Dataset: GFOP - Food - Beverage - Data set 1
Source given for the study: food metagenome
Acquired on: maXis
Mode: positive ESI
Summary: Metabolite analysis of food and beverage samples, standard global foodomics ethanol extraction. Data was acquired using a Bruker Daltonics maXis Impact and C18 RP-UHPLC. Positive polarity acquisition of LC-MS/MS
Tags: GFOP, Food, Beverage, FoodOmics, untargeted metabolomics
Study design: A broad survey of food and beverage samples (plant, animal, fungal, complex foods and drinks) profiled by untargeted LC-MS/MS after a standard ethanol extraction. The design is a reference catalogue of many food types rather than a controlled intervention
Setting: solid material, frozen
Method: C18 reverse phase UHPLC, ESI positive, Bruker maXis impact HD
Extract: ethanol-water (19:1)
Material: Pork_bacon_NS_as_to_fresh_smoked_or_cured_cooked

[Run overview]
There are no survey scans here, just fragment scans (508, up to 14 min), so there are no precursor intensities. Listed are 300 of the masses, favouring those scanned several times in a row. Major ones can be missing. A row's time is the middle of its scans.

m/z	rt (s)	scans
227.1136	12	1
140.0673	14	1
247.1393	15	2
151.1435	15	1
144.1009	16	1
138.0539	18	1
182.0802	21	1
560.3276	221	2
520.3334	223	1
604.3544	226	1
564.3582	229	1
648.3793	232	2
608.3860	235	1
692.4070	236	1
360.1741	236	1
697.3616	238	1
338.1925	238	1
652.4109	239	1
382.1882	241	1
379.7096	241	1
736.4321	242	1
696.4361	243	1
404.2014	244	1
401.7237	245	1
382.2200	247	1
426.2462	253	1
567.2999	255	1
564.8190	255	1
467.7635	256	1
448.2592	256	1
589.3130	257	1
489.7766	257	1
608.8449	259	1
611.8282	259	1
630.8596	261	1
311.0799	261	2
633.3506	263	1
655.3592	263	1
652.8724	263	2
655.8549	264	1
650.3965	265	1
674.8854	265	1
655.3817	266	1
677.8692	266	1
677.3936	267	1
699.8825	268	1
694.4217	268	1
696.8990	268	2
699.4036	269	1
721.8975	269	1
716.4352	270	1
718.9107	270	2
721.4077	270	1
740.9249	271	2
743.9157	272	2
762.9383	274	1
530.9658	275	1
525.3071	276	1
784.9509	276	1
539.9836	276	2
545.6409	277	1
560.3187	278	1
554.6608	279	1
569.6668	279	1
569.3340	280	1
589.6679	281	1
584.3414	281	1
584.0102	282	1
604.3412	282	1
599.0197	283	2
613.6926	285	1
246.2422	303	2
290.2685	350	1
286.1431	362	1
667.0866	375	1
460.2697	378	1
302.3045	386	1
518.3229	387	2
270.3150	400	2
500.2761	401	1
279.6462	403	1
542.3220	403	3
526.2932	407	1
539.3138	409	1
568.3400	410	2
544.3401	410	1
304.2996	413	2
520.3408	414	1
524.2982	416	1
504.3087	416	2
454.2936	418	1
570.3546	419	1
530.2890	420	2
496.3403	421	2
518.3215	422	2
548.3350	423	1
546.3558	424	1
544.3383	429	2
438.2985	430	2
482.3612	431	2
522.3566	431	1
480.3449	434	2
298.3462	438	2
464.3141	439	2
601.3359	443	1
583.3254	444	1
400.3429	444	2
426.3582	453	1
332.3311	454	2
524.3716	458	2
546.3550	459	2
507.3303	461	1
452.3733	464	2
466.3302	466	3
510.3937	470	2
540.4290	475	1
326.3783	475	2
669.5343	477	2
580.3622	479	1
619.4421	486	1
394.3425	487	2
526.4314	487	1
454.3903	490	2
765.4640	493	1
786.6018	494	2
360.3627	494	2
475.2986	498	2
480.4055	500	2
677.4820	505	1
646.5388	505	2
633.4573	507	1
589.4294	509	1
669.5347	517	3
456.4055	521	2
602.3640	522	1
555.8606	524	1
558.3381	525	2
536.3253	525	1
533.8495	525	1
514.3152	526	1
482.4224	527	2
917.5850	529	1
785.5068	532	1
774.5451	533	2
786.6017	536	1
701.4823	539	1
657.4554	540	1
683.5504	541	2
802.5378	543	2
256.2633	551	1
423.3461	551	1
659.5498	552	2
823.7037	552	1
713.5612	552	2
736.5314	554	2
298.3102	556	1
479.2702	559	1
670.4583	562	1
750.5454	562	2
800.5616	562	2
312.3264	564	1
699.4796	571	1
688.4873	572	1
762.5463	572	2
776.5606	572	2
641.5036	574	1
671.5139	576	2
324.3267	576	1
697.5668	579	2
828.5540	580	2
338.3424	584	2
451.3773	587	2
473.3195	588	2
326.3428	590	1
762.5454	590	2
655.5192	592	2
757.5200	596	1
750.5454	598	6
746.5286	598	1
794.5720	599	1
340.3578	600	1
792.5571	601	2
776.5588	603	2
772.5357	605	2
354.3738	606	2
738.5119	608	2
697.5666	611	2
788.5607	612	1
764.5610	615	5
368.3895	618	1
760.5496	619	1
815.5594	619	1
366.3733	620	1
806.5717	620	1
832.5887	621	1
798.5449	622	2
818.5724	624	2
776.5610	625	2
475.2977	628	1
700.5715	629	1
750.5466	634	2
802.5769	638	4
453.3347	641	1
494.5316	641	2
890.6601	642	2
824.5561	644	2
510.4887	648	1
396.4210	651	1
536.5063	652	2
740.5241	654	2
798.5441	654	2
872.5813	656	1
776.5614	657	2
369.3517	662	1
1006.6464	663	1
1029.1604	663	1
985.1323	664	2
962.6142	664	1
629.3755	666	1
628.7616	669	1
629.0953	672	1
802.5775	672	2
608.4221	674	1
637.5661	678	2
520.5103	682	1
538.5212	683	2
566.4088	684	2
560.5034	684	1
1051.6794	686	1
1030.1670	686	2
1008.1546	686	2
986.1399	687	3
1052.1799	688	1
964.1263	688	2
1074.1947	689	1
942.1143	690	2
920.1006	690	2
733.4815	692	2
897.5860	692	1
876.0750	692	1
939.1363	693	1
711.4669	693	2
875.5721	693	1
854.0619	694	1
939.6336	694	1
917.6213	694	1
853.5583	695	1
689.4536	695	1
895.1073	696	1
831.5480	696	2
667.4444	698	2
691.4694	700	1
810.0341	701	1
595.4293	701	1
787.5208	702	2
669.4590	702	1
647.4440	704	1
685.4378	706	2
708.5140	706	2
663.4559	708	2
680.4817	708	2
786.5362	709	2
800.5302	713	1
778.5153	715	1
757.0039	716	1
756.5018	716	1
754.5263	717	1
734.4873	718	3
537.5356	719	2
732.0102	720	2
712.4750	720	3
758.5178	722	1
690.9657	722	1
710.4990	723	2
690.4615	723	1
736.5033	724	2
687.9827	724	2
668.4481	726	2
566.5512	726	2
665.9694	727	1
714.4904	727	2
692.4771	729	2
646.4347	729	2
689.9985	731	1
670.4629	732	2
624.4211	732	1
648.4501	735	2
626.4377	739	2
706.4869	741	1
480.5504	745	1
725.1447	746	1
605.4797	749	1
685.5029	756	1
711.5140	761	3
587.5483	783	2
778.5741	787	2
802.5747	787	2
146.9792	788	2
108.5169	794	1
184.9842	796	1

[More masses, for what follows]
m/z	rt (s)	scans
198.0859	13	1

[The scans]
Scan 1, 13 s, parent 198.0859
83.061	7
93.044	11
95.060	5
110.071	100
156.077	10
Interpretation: [M+H]+ of C8H11N3O3, probably N-Acetylhistidine, CC(=O)NC(Cc1cnc[nH]1)C(=O)O. Confidence 0.84. Likely class: Carboxylic acids and derivatives.
Ranked candidates for C8H11N3O3 [M+H]+:
- 0.84 N-Acetylhistidine, CC(=O)NC(Cc1cnc[nH]1)C(=O)O
- 0.16 not listed
Assigned peaks:
- 110.071 = C5H8N3+ histidine immonium
- 95.060 = C5H7N2+
- 93.044 = C5H5N2+

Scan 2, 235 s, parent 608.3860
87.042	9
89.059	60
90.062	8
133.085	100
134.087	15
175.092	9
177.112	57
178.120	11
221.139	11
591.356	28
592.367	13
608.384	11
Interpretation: HO-PEG13-OH, C26H54O14, [M+NH4]+, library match (level 2). SMILES OCCOCCOCCOCCOCCOCCOCCOCCOCCOCCOCCOCCOCCO.
Assigned peaks:
- 608.384 = C26H58NO14+ precursor
- 221.139 = C10H21O5+
- 177.112 = C8H17O4+
- 133.085 = C6H13O3+
- 89.059 = C4H9O2+

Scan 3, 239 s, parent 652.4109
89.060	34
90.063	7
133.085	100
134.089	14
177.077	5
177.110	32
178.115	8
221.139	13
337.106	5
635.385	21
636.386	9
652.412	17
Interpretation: [M+NH4]+ of C28H58O15, probably HO-PEG14-OH, OCCOCCOCCOCCOCCOCCOCCOCCOCCOCCOCCOCCOCCOCCO. Confidence 0.85. Likely class: Organooxygen compounds.
Ranked candidates for C28H58O15 [M+NH4]+:
- 0.85 HO-PEG14-OH, OCCOCCOCCOCCOCCOCCOCCOCCOCCOCCOCCOCCOCCOCCO
- 0.15 not listed
Assigned peaks:
- 652.412 = C28H62NO15+ precursor
- 635.385 = C28H59O15+ (loss of NH3)
- 221.139 = C13H19NO2+•
- 133.085 = C6H13O3+
- 89.060 = C4H9O2+

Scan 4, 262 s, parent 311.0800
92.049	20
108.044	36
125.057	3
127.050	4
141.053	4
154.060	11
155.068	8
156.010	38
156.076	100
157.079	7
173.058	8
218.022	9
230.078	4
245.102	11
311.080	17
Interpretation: [M+H]+ of C12H14N4O4S, probably Sulfadimethoxine, COc1cc(NS(=O)(=O)c2ccc(N)cc2)nc(OC)n1. Confidence 0.79. Likely class: Benzene and substituted derivatives.
Ranked candidates for C12H14N4O4S [M+H]+:
- 0.79 Sulfadimethoxine, COc1cc(NS(=O)(=O)c2ccc(N)cc2)nc(OC)n1
- 0.09 sulphamoprine, COc1cc(OC)nc(NS(=O)(=O)c2ccc(N)cc2)n1
- 0.05 Sulfadoxine, COc1ncnc(NS(=O)(=O)c2ccc(N)cc2)c1OC
- 0.07 not listed
Assigned peaks:
- 311.080 = C12H15N4O4S+ precursor
- 245.102 = C12H13N4O2+ (loss of H2O2S)
- 218.022 = C6H8N3O4S+ (loss of C6H7N)
- 156.076 = C6H10N3O2+
- 156.010 = C6H6NO2S+
- 154.060 = C6H8N3O2+
- 127.050 = C5H7N2O2+
- 108.044 = C6H6NO+
- 92.049 = C6H6N+

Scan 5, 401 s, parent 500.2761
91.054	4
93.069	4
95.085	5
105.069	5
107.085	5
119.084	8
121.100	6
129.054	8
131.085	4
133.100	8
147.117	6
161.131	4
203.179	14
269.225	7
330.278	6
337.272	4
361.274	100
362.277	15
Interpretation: Likely the lipid LPE 18:2 (C23H44NO7P, [M+Na]+). This scan alone may not settle the call. Confidence 0.85.
Assigned peaks:
- 337.272 = C21H37O3+
- 330.278 = C22H36NO+
- 269.225 = C20H29+
- 203.179 = C15H23+
- 147.117 = C11H15+
- 133.100 = C10H13+
- 131.085 = C10H11+
- 129.054 = C6H9O3+
- 121.100 = C9H13+
- 119.084 = C9H11+
- 107.085 = C8H11+
- 105.069 = C8H9+
- 95.085 = C7H11+
- 93.069 = C7H9+
- 91.054 = C7H7+

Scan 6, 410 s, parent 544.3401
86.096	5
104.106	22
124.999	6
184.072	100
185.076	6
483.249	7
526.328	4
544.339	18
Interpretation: Lipid: LPC 20:4 (C28H50NO7P, [M+H]+).
Assigned peaks:
- 544.339 = C28H51NO7P+ precursor
- 184.072 = C5H15NO4P+
- 124.999 = C2H6O4P+
- 104.106 = C5H14NO+
- 86.096 = C5H12N+

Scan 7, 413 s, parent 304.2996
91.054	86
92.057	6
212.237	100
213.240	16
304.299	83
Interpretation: Benzododecinium, CCCCCCCCCCCC[N+](C)(C)Cc1ccccc1 or a close isomer (C21H38N, [M]+). Confidence 0.97. Likely class: Benzene and substituted derivatives.
Assigned peaks:
- 304.299 = C21H38N+ precursor
- 212.237 = C14H30N+ (loss of C7H8)
- 91.054 = C7H7+

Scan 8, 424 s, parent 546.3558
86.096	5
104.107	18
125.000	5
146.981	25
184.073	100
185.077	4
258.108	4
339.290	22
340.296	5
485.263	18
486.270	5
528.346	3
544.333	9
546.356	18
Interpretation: Likely the lipid LPC 20:3 (C28H52NO7P, [M+H]+). Confidence 0.71.
Assigned peaks:
- 546.356 = C28H53NO7P+ precursor
- 339.290 = C21H39O3+
- 258.108 = C8H21NO6P+
- 184.073 = C5H15NO4P+
- 125.000 = C2H6O4P+
- 104.107 = C5H14NO+
- 86.096 = C5H12N+

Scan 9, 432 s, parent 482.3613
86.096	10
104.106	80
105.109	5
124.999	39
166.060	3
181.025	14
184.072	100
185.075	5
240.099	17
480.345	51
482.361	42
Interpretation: C24H52NO6P, [M+H]+: LPC O-16:0 or an isomer (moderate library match). Class: ether lysophosphatidylcholine.
Assigned peaks:
- 482.361 = C24H53NO6P+ precursor
- 240.099 = C8H19NO5P+
- 184.072 = C5H15NO4P+
- 181.025 = C5H10O5P+
- 124.999 = C2H6O4P+
- 104.106 = C5H14NO+

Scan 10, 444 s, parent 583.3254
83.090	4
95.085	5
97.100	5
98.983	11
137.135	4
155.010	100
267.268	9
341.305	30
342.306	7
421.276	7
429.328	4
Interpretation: Likely the lipid LPI 18:0 (C27H53O12P, [M+H-H2O]+). Confidence 0.76.
Assigned peaks:
- 421.276 = C21H41O8+
- 341.305 = C21H41O3+
- 267.268 = C18H35O+
- 155.010 = C3H8O5P+
- 98.983 = H4O4P+
- 95.085 = C7H11+

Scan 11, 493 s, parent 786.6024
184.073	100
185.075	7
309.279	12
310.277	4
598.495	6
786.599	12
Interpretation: Level 3: PC 36:2 | C44H84NO8P | [M+H]+.
Assigned peaks:
- 786.599 = C44H85NO8P+ precursor
- 598.495 = C35H69NO4P+
- 309.279 = C20H37O2+
- 184.073 = C5H15NO4P+

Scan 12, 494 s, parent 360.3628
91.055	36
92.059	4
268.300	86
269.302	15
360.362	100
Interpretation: Cetalkonium, CCCCCCCCCCCCCCCC[N+](C)(C)Cc1ccccc1 or a close isomer (C25H46N, [M]+). Confidence 0.97. Likely class: Benzene and substituted derivatives.
Assigned peaks:
- 360.362 = C25H46N+ precursor
- 268.300 = C18H38N+ (loss of C7H8)
- 91.055 = C7H7+

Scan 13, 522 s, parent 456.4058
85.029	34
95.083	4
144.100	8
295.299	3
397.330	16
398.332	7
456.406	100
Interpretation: acylcarnitine; CAR 20:0; C27H53NO4; [M+H]+. The spectrum gives chain length, not branching or attachment site.
Assigned peaks:
- 456.406 = C27H54NO4+ precursor
- 397.330 = C24H45O4+ (loss of C3H9N)
- 295.299 = C20H39O+
- 85.029 = C4H5O2+

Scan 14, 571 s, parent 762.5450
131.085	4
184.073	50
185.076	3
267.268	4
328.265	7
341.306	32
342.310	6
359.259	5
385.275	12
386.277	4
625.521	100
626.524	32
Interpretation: Lipid: PC O-36:7 (C44H76NO7P, [M+H]+).
Assigned peaks:
- 359.259 = C23H35O3+
- 341.306 = C24H39N+•
- 267.268 = C18H35O+
- 184.073 = C5H15NO4P+

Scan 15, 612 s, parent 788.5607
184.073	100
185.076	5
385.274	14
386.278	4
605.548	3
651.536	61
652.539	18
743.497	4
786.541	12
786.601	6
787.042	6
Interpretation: Lipid: PC O-38:8 (C46H78NO7P, [M+H]+). Sum composition; the individual chains are not resolved.
Assigned peaks:
- 651.536 = C43H71O4+
- 385.274 = C25H37O3+
- 184.073 = C5H15NO4P+

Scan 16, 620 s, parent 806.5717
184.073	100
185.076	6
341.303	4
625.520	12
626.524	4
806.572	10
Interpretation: Level 3: PC 38:6 | C46H80NO8P | [M+H]+. Only the total of carbons and double bonds is known.
Assigned peaks:
- 806.572 = C46H81NO8P+ precursor
- 341.303 = C21H41O3+
- 184.073 = C5H15NO4P+

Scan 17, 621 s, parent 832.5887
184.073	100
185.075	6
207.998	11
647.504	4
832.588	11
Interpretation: Fragments are those of a phosphatidylcholine. Mass fits PC 40:7, C48H82NO8P, as [M+H]+.
Assigned peaks:
- 832.588 = C48H83NO8P+ precursor
- 184.073 = C5H15NO4P+

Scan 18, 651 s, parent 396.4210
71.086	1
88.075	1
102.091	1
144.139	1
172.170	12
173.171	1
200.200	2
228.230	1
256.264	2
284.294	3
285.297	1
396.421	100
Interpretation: Tentatively N-octyloctadecanamide, CCCCCCCCCCCCCCCCCC(=O)NCCCCCCCC or a related isomer (C26H53NO, [M+H]+). Confidence 0.52. Likely class: Fatty Acyls.
Ranked candidates for C26H53NO [M+H]+:
- 0.13 N-octyloctadecanamide, CCCCCCCCCCCCCCCCCC(=O)NCCCCCCCC
- 0.12 N-hexadecyldecanamide, CCCCCCCCCCCCCCCCNC(=O)CCCCCCCCC
- 0.07 16-methyl-N-octylheptadecanamide, CCCCCCCCNC(=O)CCCCCCCCCCCCCCC(C)C
- 0.04 N,N-dioctyldecanamide, CCCCCCCCCC(=O)N(CCCCCCCC)CCCCCCCC
- 0.64 not listed
Assigned peaks:
- 396.421 = C26H54NO+ precursor
- 284.294 = C18H38NO+
- 256.264 = C16H34NO+
- 228.230 = C14H30NO+
- 200.200 = C12H26NO+
- 172.170 = C10H22NO+
- 102.091 = C5H12NO+
- 88.075 = C4H10NO+

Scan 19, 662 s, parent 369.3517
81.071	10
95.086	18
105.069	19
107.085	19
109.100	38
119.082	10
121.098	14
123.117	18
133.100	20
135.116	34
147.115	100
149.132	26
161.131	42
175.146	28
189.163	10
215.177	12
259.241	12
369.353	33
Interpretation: Tentatively 5-beta-cholestan-3-beta,6-beta-diol, CC(C)CCCC(C)C1CCC2C3CC(O)C4CC(O)CCC4(C)C3CCC12C or a related isomer (C27H48O2, [M+H-2H2O]+). Confidence 0.67. Likely class: Steroids and steroid derivatives.
Assigned peaks:
- 369.353 = C27H45+ precursor
- 259.241 = C19H31+
- 189.163 = C14H21+
- 149.132 = C11H17+
- 147.115 = C11H15+
- 135.116 = C10H15+
- 133.100 = C10H13+
- 123.117 = C9H15+
- 109.100 = C8H13+
- 107.085 = C8H11+
- 105.069 = C8H9+
- 95.086 = C7H11+

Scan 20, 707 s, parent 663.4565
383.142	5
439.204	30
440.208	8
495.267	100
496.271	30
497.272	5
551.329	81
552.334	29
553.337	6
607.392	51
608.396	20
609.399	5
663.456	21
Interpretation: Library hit: Tris(2,4-di-tert-butylphenyl)phosphate; C42H63O4P; [M+H]+; c1(C(C)(C)C)cc(C(C)(C)C)ccc1OP(=O)(Oc1ccc(C(C)(C)C)cc1C(C)(C)C)Oc1ccc(C(C)(C)C)cc1C(C)(C)C. (Organic acids and derivatives > Organic phosphoric acids and derivatives).
Assigned peaks:
- 663.456 = C42H64O4P+ precursor
- 607.392 = C38H56O4P+ (loss of C4H8)
- 551.329 = C34H48O4P+
- 439.204 = C26H32O4P+

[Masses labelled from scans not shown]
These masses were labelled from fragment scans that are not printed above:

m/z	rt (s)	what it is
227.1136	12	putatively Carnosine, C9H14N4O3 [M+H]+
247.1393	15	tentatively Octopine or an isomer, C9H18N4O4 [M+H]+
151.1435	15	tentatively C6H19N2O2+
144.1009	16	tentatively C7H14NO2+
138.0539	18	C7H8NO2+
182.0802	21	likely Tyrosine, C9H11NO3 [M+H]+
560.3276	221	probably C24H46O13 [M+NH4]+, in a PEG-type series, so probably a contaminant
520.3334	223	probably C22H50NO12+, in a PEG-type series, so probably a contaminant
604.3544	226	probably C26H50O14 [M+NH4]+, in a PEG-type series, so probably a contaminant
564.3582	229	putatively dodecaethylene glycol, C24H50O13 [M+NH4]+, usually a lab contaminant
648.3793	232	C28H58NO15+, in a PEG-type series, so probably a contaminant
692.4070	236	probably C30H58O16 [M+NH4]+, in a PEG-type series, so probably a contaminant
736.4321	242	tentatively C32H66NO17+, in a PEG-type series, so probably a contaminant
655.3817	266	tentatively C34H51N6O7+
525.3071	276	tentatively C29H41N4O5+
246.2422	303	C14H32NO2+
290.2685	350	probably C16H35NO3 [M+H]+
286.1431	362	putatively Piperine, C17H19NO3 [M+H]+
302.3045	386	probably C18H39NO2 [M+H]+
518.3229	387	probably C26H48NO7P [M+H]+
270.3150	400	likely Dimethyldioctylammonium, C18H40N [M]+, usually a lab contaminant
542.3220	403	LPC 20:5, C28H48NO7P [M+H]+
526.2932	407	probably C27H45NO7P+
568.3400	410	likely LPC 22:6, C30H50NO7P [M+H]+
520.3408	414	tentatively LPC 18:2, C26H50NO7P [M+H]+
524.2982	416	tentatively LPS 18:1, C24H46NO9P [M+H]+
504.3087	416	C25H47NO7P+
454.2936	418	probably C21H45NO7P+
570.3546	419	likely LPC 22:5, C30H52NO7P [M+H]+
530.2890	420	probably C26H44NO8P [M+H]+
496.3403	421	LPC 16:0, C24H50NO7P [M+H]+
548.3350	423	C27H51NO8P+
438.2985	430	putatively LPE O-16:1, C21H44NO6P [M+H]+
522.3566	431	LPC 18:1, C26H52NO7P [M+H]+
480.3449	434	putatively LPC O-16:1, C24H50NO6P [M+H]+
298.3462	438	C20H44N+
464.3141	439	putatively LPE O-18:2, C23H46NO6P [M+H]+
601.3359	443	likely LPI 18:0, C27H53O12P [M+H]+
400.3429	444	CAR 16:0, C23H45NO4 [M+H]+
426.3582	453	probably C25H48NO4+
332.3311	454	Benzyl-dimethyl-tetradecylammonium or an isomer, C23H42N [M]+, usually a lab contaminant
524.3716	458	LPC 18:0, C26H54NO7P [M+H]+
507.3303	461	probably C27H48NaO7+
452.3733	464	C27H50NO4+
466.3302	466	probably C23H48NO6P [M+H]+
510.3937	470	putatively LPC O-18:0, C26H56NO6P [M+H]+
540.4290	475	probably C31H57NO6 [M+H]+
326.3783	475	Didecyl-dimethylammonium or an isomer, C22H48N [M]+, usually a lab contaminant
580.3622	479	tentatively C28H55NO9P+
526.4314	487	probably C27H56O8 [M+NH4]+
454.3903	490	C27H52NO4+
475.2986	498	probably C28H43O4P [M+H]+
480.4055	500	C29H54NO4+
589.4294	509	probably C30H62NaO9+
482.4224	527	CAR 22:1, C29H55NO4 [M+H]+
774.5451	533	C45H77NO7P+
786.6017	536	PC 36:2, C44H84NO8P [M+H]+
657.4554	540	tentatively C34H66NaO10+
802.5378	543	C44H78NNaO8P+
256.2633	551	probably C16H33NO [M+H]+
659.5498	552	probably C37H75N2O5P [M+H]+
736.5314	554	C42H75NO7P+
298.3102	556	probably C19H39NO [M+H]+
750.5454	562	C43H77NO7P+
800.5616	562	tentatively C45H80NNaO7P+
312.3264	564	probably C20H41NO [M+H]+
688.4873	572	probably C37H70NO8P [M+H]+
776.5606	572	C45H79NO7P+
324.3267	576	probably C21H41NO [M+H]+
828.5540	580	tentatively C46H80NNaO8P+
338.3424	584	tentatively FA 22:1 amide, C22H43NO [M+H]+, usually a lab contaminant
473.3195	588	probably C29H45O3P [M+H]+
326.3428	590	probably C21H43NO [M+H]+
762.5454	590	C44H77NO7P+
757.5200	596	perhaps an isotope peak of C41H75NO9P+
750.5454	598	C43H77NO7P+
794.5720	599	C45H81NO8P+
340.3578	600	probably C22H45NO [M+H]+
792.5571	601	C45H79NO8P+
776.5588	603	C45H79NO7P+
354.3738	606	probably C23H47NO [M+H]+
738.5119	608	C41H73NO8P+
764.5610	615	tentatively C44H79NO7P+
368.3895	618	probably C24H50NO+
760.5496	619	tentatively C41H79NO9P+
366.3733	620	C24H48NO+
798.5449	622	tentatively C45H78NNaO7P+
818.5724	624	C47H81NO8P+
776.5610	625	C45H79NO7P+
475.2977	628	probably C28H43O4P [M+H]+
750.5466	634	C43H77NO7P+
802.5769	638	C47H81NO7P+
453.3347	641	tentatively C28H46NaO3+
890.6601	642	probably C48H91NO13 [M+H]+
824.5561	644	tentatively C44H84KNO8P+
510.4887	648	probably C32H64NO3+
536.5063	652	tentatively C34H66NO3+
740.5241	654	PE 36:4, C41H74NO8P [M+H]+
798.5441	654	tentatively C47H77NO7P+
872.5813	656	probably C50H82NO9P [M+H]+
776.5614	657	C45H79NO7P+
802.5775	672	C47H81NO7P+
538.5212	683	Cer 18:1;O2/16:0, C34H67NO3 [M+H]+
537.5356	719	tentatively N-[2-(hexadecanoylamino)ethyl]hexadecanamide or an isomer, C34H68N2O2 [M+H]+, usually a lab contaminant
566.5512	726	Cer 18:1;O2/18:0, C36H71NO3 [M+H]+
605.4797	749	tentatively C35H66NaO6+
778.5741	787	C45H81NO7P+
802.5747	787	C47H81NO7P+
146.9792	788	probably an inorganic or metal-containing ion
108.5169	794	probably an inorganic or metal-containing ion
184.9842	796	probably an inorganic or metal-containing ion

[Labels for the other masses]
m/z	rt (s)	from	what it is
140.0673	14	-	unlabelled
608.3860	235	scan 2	putatively HO-PEG13-OH, C26H54O14 [M+NH4]+, usually a lab contaminant
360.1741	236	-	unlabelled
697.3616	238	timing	probably [M+Na]+ of the molecule that gives 692.4070 (C30H58O16), in a PEG-type series, so probably a contaminant
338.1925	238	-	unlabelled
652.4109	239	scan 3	likely HO-PEG14-OH, C28H58O15 [M+NH4]+, usually a lab contaminant
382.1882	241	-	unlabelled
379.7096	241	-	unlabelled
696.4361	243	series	likely a PEG-type polymer or detergent, one of a series 44.026 Da apart in neutral mass
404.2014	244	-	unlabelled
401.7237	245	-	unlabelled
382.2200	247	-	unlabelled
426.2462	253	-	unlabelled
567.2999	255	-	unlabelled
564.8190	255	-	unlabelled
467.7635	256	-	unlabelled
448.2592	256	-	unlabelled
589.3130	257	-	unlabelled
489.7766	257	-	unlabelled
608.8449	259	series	likely a PEG-type polymer or detergent, one of a series 44.026 Da apart in neutral mass
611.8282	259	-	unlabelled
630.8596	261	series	likely a PEG-type polymer or detergent, one of a series 44.026 Da apart in neutral mass
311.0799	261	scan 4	likely Sulfadimethoxine, C12H14N4O4S [M+H]+, often an added standard
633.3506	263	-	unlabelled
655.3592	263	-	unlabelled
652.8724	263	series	likely a PEG-type polymer or detergent, one of a series 44.026 Da apart in neutral mass
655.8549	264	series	likely a PEG-type polymer or detergent, one of a series 44.026 Da apart in neutral mass
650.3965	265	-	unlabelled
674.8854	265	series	likely a PEG-type polymer or detergent, one of a series 44.026 Da apart in neutral mass
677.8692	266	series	likely a PEG-type polymer or detergent, one of a series 44.026 Da apart in neutral mass
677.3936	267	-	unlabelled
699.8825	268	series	likely a PEG-type polymer or detergent, one of a series 44.026 Da apart in neutral mass
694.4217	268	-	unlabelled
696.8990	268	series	likely a PEG-type polymer or detergent, one of a series 44.026 Da apart in neutral mass
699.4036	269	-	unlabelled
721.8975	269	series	likely a PEG-type polymer or detergent, one of a series 44.026 Da apart in neutral mass
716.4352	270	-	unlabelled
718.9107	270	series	likely a PEG-type polymer or detergent, one of a series 44.026 Da apart in neutral mass
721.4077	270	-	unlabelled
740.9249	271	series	likely a PEG-type polymer or detergent, one of a series 44.026 Da apart in neutral mass
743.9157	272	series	likely a PEG-type polymer or detergent, one of a series 44.026 Da apart in neutral mass
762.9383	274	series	likely a PEG-type polymer or detergent, one of a series 44.026 Da apart in neutral mass
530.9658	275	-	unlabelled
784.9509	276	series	likely a PEG-type polymer or detergent, one of a series 44.026 Da apart in neutral mass
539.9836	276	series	likely a PEG-type polymer or detergent, one of a series 44.026 Da apart in neutral mass
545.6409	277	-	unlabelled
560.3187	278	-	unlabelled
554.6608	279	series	likely a PEG-type polymer or detergent, one of a series 44.026 Da apart in neutral mass
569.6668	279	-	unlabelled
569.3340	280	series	likely a PEG-type polymer or detergent, one of a series 44.026 Da apart in neutral mass
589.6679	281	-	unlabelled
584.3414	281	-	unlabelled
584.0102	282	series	likely a PEG-type polymer or detergent, one of a series 44.026 Da apart in neutral mass
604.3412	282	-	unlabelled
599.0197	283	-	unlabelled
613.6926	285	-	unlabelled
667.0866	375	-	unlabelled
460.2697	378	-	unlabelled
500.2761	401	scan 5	likely LPE 18:2, C23H44NO7P [M+Na]+
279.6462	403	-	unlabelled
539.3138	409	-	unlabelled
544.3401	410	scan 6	LPC 20:4, C28H50NO7P [M+H]+
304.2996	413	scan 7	Benzododecinium or an isomer, C21H38N [M]+, usually a lab contaminant
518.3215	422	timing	probably [M+Na]+ of the molecule that gives 496.3403 (LPC 16:0)
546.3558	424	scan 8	likely LPC 20:3, C28H52NO7P [M+H]+
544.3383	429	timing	probably [M+Na]+ of the molecule that gives 522.3566 (LPC 18:1)
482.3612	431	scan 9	tentatively LPC O-16:0 or an isomer, C24H52NO6P [M+H]+
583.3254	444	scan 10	likely LPI 18:0, C27H53O12P [M+H-H2O]+
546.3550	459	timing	probably [M+Na]+ of the molecule that gives 524.3716 (LPC 18:0)
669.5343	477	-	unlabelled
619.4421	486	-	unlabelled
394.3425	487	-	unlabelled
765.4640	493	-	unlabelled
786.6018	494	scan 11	PC 36:2, C44H84NO8P [M+H]+
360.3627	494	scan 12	Cetalkonium or an isomer, C25H46N [M]+, usually a lab contaminant
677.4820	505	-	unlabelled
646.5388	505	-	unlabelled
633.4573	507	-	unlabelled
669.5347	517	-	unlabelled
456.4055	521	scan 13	CAR 20:0, C27H53NO4 [M+H]+
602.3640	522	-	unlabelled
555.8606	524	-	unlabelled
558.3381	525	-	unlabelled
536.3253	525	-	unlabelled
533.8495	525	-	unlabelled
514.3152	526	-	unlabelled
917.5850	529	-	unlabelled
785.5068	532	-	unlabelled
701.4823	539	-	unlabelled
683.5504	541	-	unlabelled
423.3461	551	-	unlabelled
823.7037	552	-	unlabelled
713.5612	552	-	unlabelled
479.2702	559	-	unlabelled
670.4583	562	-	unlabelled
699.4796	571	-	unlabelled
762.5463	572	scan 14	PC O-36:7, C44H76NO7P [M+H]+
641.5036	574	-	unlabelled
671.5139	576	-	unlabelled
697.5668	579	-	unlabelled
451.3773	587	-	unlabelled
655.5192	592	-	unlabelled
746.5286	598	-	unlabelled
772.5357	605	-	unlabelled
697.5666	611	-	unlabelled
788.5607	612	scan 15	PC O-38:8, C46H78NO7P [M+H]+
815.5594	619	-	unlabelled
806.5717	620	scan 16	PC 38:6, C46H80NO8P [M+H]+
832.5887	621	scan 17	PC 40:7, C48H82NO8P [M+H]+
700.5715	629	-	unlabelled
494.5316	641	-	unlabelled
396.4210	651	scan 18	tentatively N-octyloctadecanamide or an isomer, C26H53NO [M+H]+, usually a lab contaminant
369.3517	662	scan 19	tentatively 5-beta-cholestan-3-beta,6-beta-diol or an isomer, C27H48O2 [M+H-2H2O]+
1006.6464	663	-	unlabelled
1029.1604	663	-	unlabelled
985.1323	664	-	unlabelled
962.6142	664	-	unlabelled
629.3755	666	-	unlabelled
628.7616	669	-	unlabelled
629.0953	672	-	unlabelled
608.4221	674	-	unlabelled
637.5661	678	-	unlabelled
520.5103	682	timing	probably [M+H-H2O]+ of the molecule that gives 538.5212 (Cer 18:1;O2/16:0)
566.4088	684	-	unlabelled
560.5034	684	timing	probably [M+Na]+ of the molecule that gives 538.5212 (Cer 18:1;O2/16:0)
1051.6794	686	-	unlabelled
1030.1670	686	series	likely a PEG-type polymer or detergent, one of a series 44.026 Da apart in neutral mass
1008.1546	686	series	likely a PEG-type polymer or detergent, one of a series 44.026 Da apart in neutral mass
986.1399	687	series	likely a PEG-type polymer or detergent, one of a series 44.026 Da apart in neutral mass
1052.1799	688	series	likely a PEG-type polymer or detergent, one of a series 44.026 Da apart in neutral mass
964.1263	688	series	likely a PEG-type polymer or detergent, one of a series 44.026 Da apart in neutral mass
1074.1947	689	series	likely a PEG-type polymer or detergent, one of a series 44.026 Da apart in neutral mass
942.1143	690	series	likely a PEG-type polymer or detergent, one of a series 44.026 Da apart in neutral mass
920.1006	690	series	likely a PEG-type polymer or detergent, one of a series 44.026 Da apart in neutral mass
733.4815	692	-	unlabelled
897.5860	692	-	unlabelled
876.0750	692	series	likely a PEG-type polymer or detergent, one of a series 44.026 Da apart in neutral mass
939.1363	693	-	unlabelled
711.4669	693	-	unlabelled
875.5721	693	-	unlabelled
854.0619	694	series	likely a PEG-type polymer or detergent, one of a series 44.026 Da apart in neutral mass
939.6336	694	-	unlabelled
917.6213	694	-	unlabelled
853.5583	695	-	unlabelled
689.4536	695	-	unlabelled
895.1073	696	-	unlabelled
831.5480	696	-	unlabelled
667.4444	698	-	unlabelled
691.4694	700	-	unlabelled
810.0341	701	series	likely a PEG-type polymer or detergent, one of a series 44.026 Da apart in neutral mass
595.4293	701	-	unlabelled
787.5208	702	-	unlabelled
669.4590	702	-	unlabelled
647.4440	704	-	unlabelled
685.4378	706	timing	probably [M+Na]+ of the molecule that gives 663.4559 (putatively Tris(2,4-di-tert-butylphenyl)phosphate), usually a lab contaminant
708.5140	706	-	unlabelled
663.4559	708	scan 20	putatively Tris(2,4-di-tert-butylphenyl)phosphate, C42H63O4P [M+H]+, usually a lab contaminant
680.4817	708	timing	probably [M+NH4]+ of the molecule that gives 663.4559 (putatively Tris(2,4-di-tert-butylphenyl)phosphate), usually a lab contaminant
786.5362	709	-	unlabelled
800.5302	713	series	likely a PEG-type polymer or detergent, one of a series 44.026 Da apart in neutral mass
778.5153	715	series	likely a PEG-type polymer or detergent, one of a series 44.026 Da apart in neutral mass
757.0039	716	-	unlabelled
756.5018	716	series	likely a PEG-type polymer or detergent, one of a series 44.026 Da apart in neutral mass
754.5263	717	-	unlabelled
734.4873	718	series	likely a PEG-type polymer or detergent, one of a series 44.026 Da apart in neutral mass
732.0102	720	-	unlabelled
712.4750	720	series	likely a PEG-type polymer or detergent, one of a series 44.026 Da apart in neutral mass
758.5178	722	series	likely a PEG-type polymer or detergent, one of a series 44.026 Da apart in neutral mass
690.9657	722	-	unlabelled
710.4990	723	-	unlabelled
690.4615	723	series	likely a PEG-type polymer or detergent, one of a series 44.026 Da apart in neutral mass
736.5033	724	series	likely a PEG-type polymer or detergent, one of a series 44.026 Da apart in neutral mass
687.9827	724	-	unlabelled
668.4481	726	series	likely a PEG-type polymer or detergent, one of a series 44.026 Da apart in neutral mass
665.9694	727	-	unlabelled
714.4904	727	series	likely a PEG-type polymer or detergent, one of a series 44.026 Da apart in neutral mass
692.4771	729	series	likely a PEG-type polymer or detergent, one of a series 44.026 Da apart in neutral mass
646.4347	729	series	likely a PEG-type polymer or detergent, one of a series 44.026 Da apart in neutral mass
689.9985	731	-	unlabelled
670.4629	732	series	likely a PEG-type polymer or detergent, one of a series 44.026 Da apart in neutral mass
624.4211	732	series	likely a PEG-type polymer or detergent, one of a series 44.026 Da apart in neutral mass
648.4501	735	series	likely a PEG-type polymer or detergent, one of a series 44.026 Da apart in neutral mass
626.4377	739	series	likely a PEG-type polymer or detergent, one of a series 44.026 Da apart in neutral mass
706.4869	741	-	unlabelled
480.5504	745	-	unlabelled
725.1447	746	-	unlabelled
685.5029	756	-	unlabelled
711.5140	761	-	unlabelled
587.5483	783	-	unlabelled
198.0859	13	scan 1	likely N-Acetylhistidine, C8H11N3O3 [M+H]+

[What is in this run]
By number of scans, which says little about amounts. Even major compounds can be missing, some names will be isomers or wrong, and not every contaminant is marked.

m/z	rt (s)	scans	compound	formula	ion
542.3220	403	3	LPC 20:5	C28H48NO7P	[M+H]+
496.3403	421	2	LPC 16:0	C24H50NO7P	[M+H]+
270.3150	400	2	likely Dimethyldioctylammonium, usually a lab contaminant	C18H40N	[M]+
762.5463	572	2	PC O-36:7	C44H76NO7P	[M+H]+
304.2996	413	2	Benzododecinium or an isomer, usually a lab contaminant	C21H38N	[M]+
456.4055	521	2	CAR 20:0	C27H53NO4	[M+H]+
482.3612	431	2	tentatively LPC O-16:0 or an isomer	C24H52NO6P	[M+H]+
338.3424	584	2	tentatively FA 22:1 amide, usually a lab contaminant	C22H43NO	[M+H]+
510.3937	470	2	putatively LPC O-18:0	C26H56NO6P	[M+H]+
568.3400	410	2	likely LPC 22:6	C30H50NO7P	[M+H]+
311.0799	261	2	likely Sulfadimethoxine, often an added standard	C12H14N4O4S	[M+H]+
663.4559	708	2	putatively Tris(2,4-di-tert-butylphenyl)phosphate, usually a lab contaminant	C42H63O4P	[M+H]+
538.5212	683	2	Cer 18:1;O2/16:0	C34H67NO3	[M+H]+
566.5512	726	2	Cer 18:1;O2/18:0	C36H71NO3	[M+H]+
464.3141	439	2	putatively LPE O-18:2	C23H46NO6P	[M+H]+
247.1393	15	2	tentatively Octopine or an isomer	C9H18N4O4	[M+H]+
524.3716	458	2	LPC 18:0	C26H54NO7P	[M+H]+
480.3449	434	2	putatively LPC O-16:1	C24H50NO6P	[M+H]+
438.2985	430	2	putatively LPE O-16:1	C21H44NO6P	[M+H]+
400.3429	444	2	CAR 16:0	C23H45NO4	[M+H]+
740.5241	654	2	PE 36:4	C41H74NO8P	[M+H]+
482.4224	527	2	CAR 22:1	C29H55NO4	[M+H]+
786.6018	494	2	PC 36:2	C44H84NO8P	[M+H]+
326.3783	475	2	Didecyl-dimethylammonium or an isomer, usually a lab contaminant	C22H48N	[M]+
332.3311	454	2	Benzyl-dimethyl-tetradecylammonium or an isomer, usually a lab contaminant	C23H42N	[M]+
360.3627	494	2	Cetalkonium or an isomer, usually a lab contaminant	C25H46N	[M]+
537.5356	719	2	tentatively N-[2-(hexadecanoylamino)ethyl]hexadecanamide or an isomer, usually a lab contaminant	C34H68N2O2	[M+H]+
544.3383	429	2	LPC 18:1	C26H52NO7P	probably [M+Na]+
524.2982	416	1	tentatively LPS 18:1	C24H46NO9P	[M+H]+
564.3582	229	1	putatively dodecaethylene glycol, usually a lab contaminant	C24H50O13	[M+NH4]+
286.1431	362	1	putatively Piperine	C17H19NO3	[M+H]+
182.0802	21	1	likely Tyrosine	C9H11NO3	[M+H]+
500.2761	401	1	likely LPE 18:2	C23H44NO7P	[M+Na]+
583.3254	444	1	likely LPI 18:0	C27H53O12P	[M+H-H2O]+
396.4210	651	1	tentatively N-octyloctadecanamide or an isomer, usually a lab contaminant	C26H53NO	[M+H]+
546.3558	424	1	likely LPC 20:3	C28H52NO7P	[M+H]+
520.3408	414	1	tentatively LPC 18:2	C26H50NO7P	[M+H]+
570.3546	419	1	likely LPC 22:5	C30H52NO7P	[M+H]+
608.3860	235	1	putatively HO-PEG13-OH, usually a lab contaminant	C26H54O14	[M+NH4]+
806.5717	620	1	PC 38:6	C46H80NO8P	[M+H]+
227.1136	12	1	putatively Carnosine	C9H14N4O3	[M+H]+
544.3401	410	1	LPC 20:4	C28H50NO7P	[M+H]+
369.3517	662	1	tentatively 5-beta-cholestan-3-beta,6-beta-diol or an isomer	C27H48O2	[M+H-2H2O]+
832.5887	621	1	PC 40:7	C48H82NO8P	[M+H]+
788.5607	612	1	PC O-38:8	C46H78NO7P	[M+H]+
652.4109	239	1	likely HO-PEG14-OH, usually a lab contaminant	C28H58O15	[M+NH4]+
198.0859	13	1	likely N-Acetylhistidine	C8H11N3O3	[M+H]+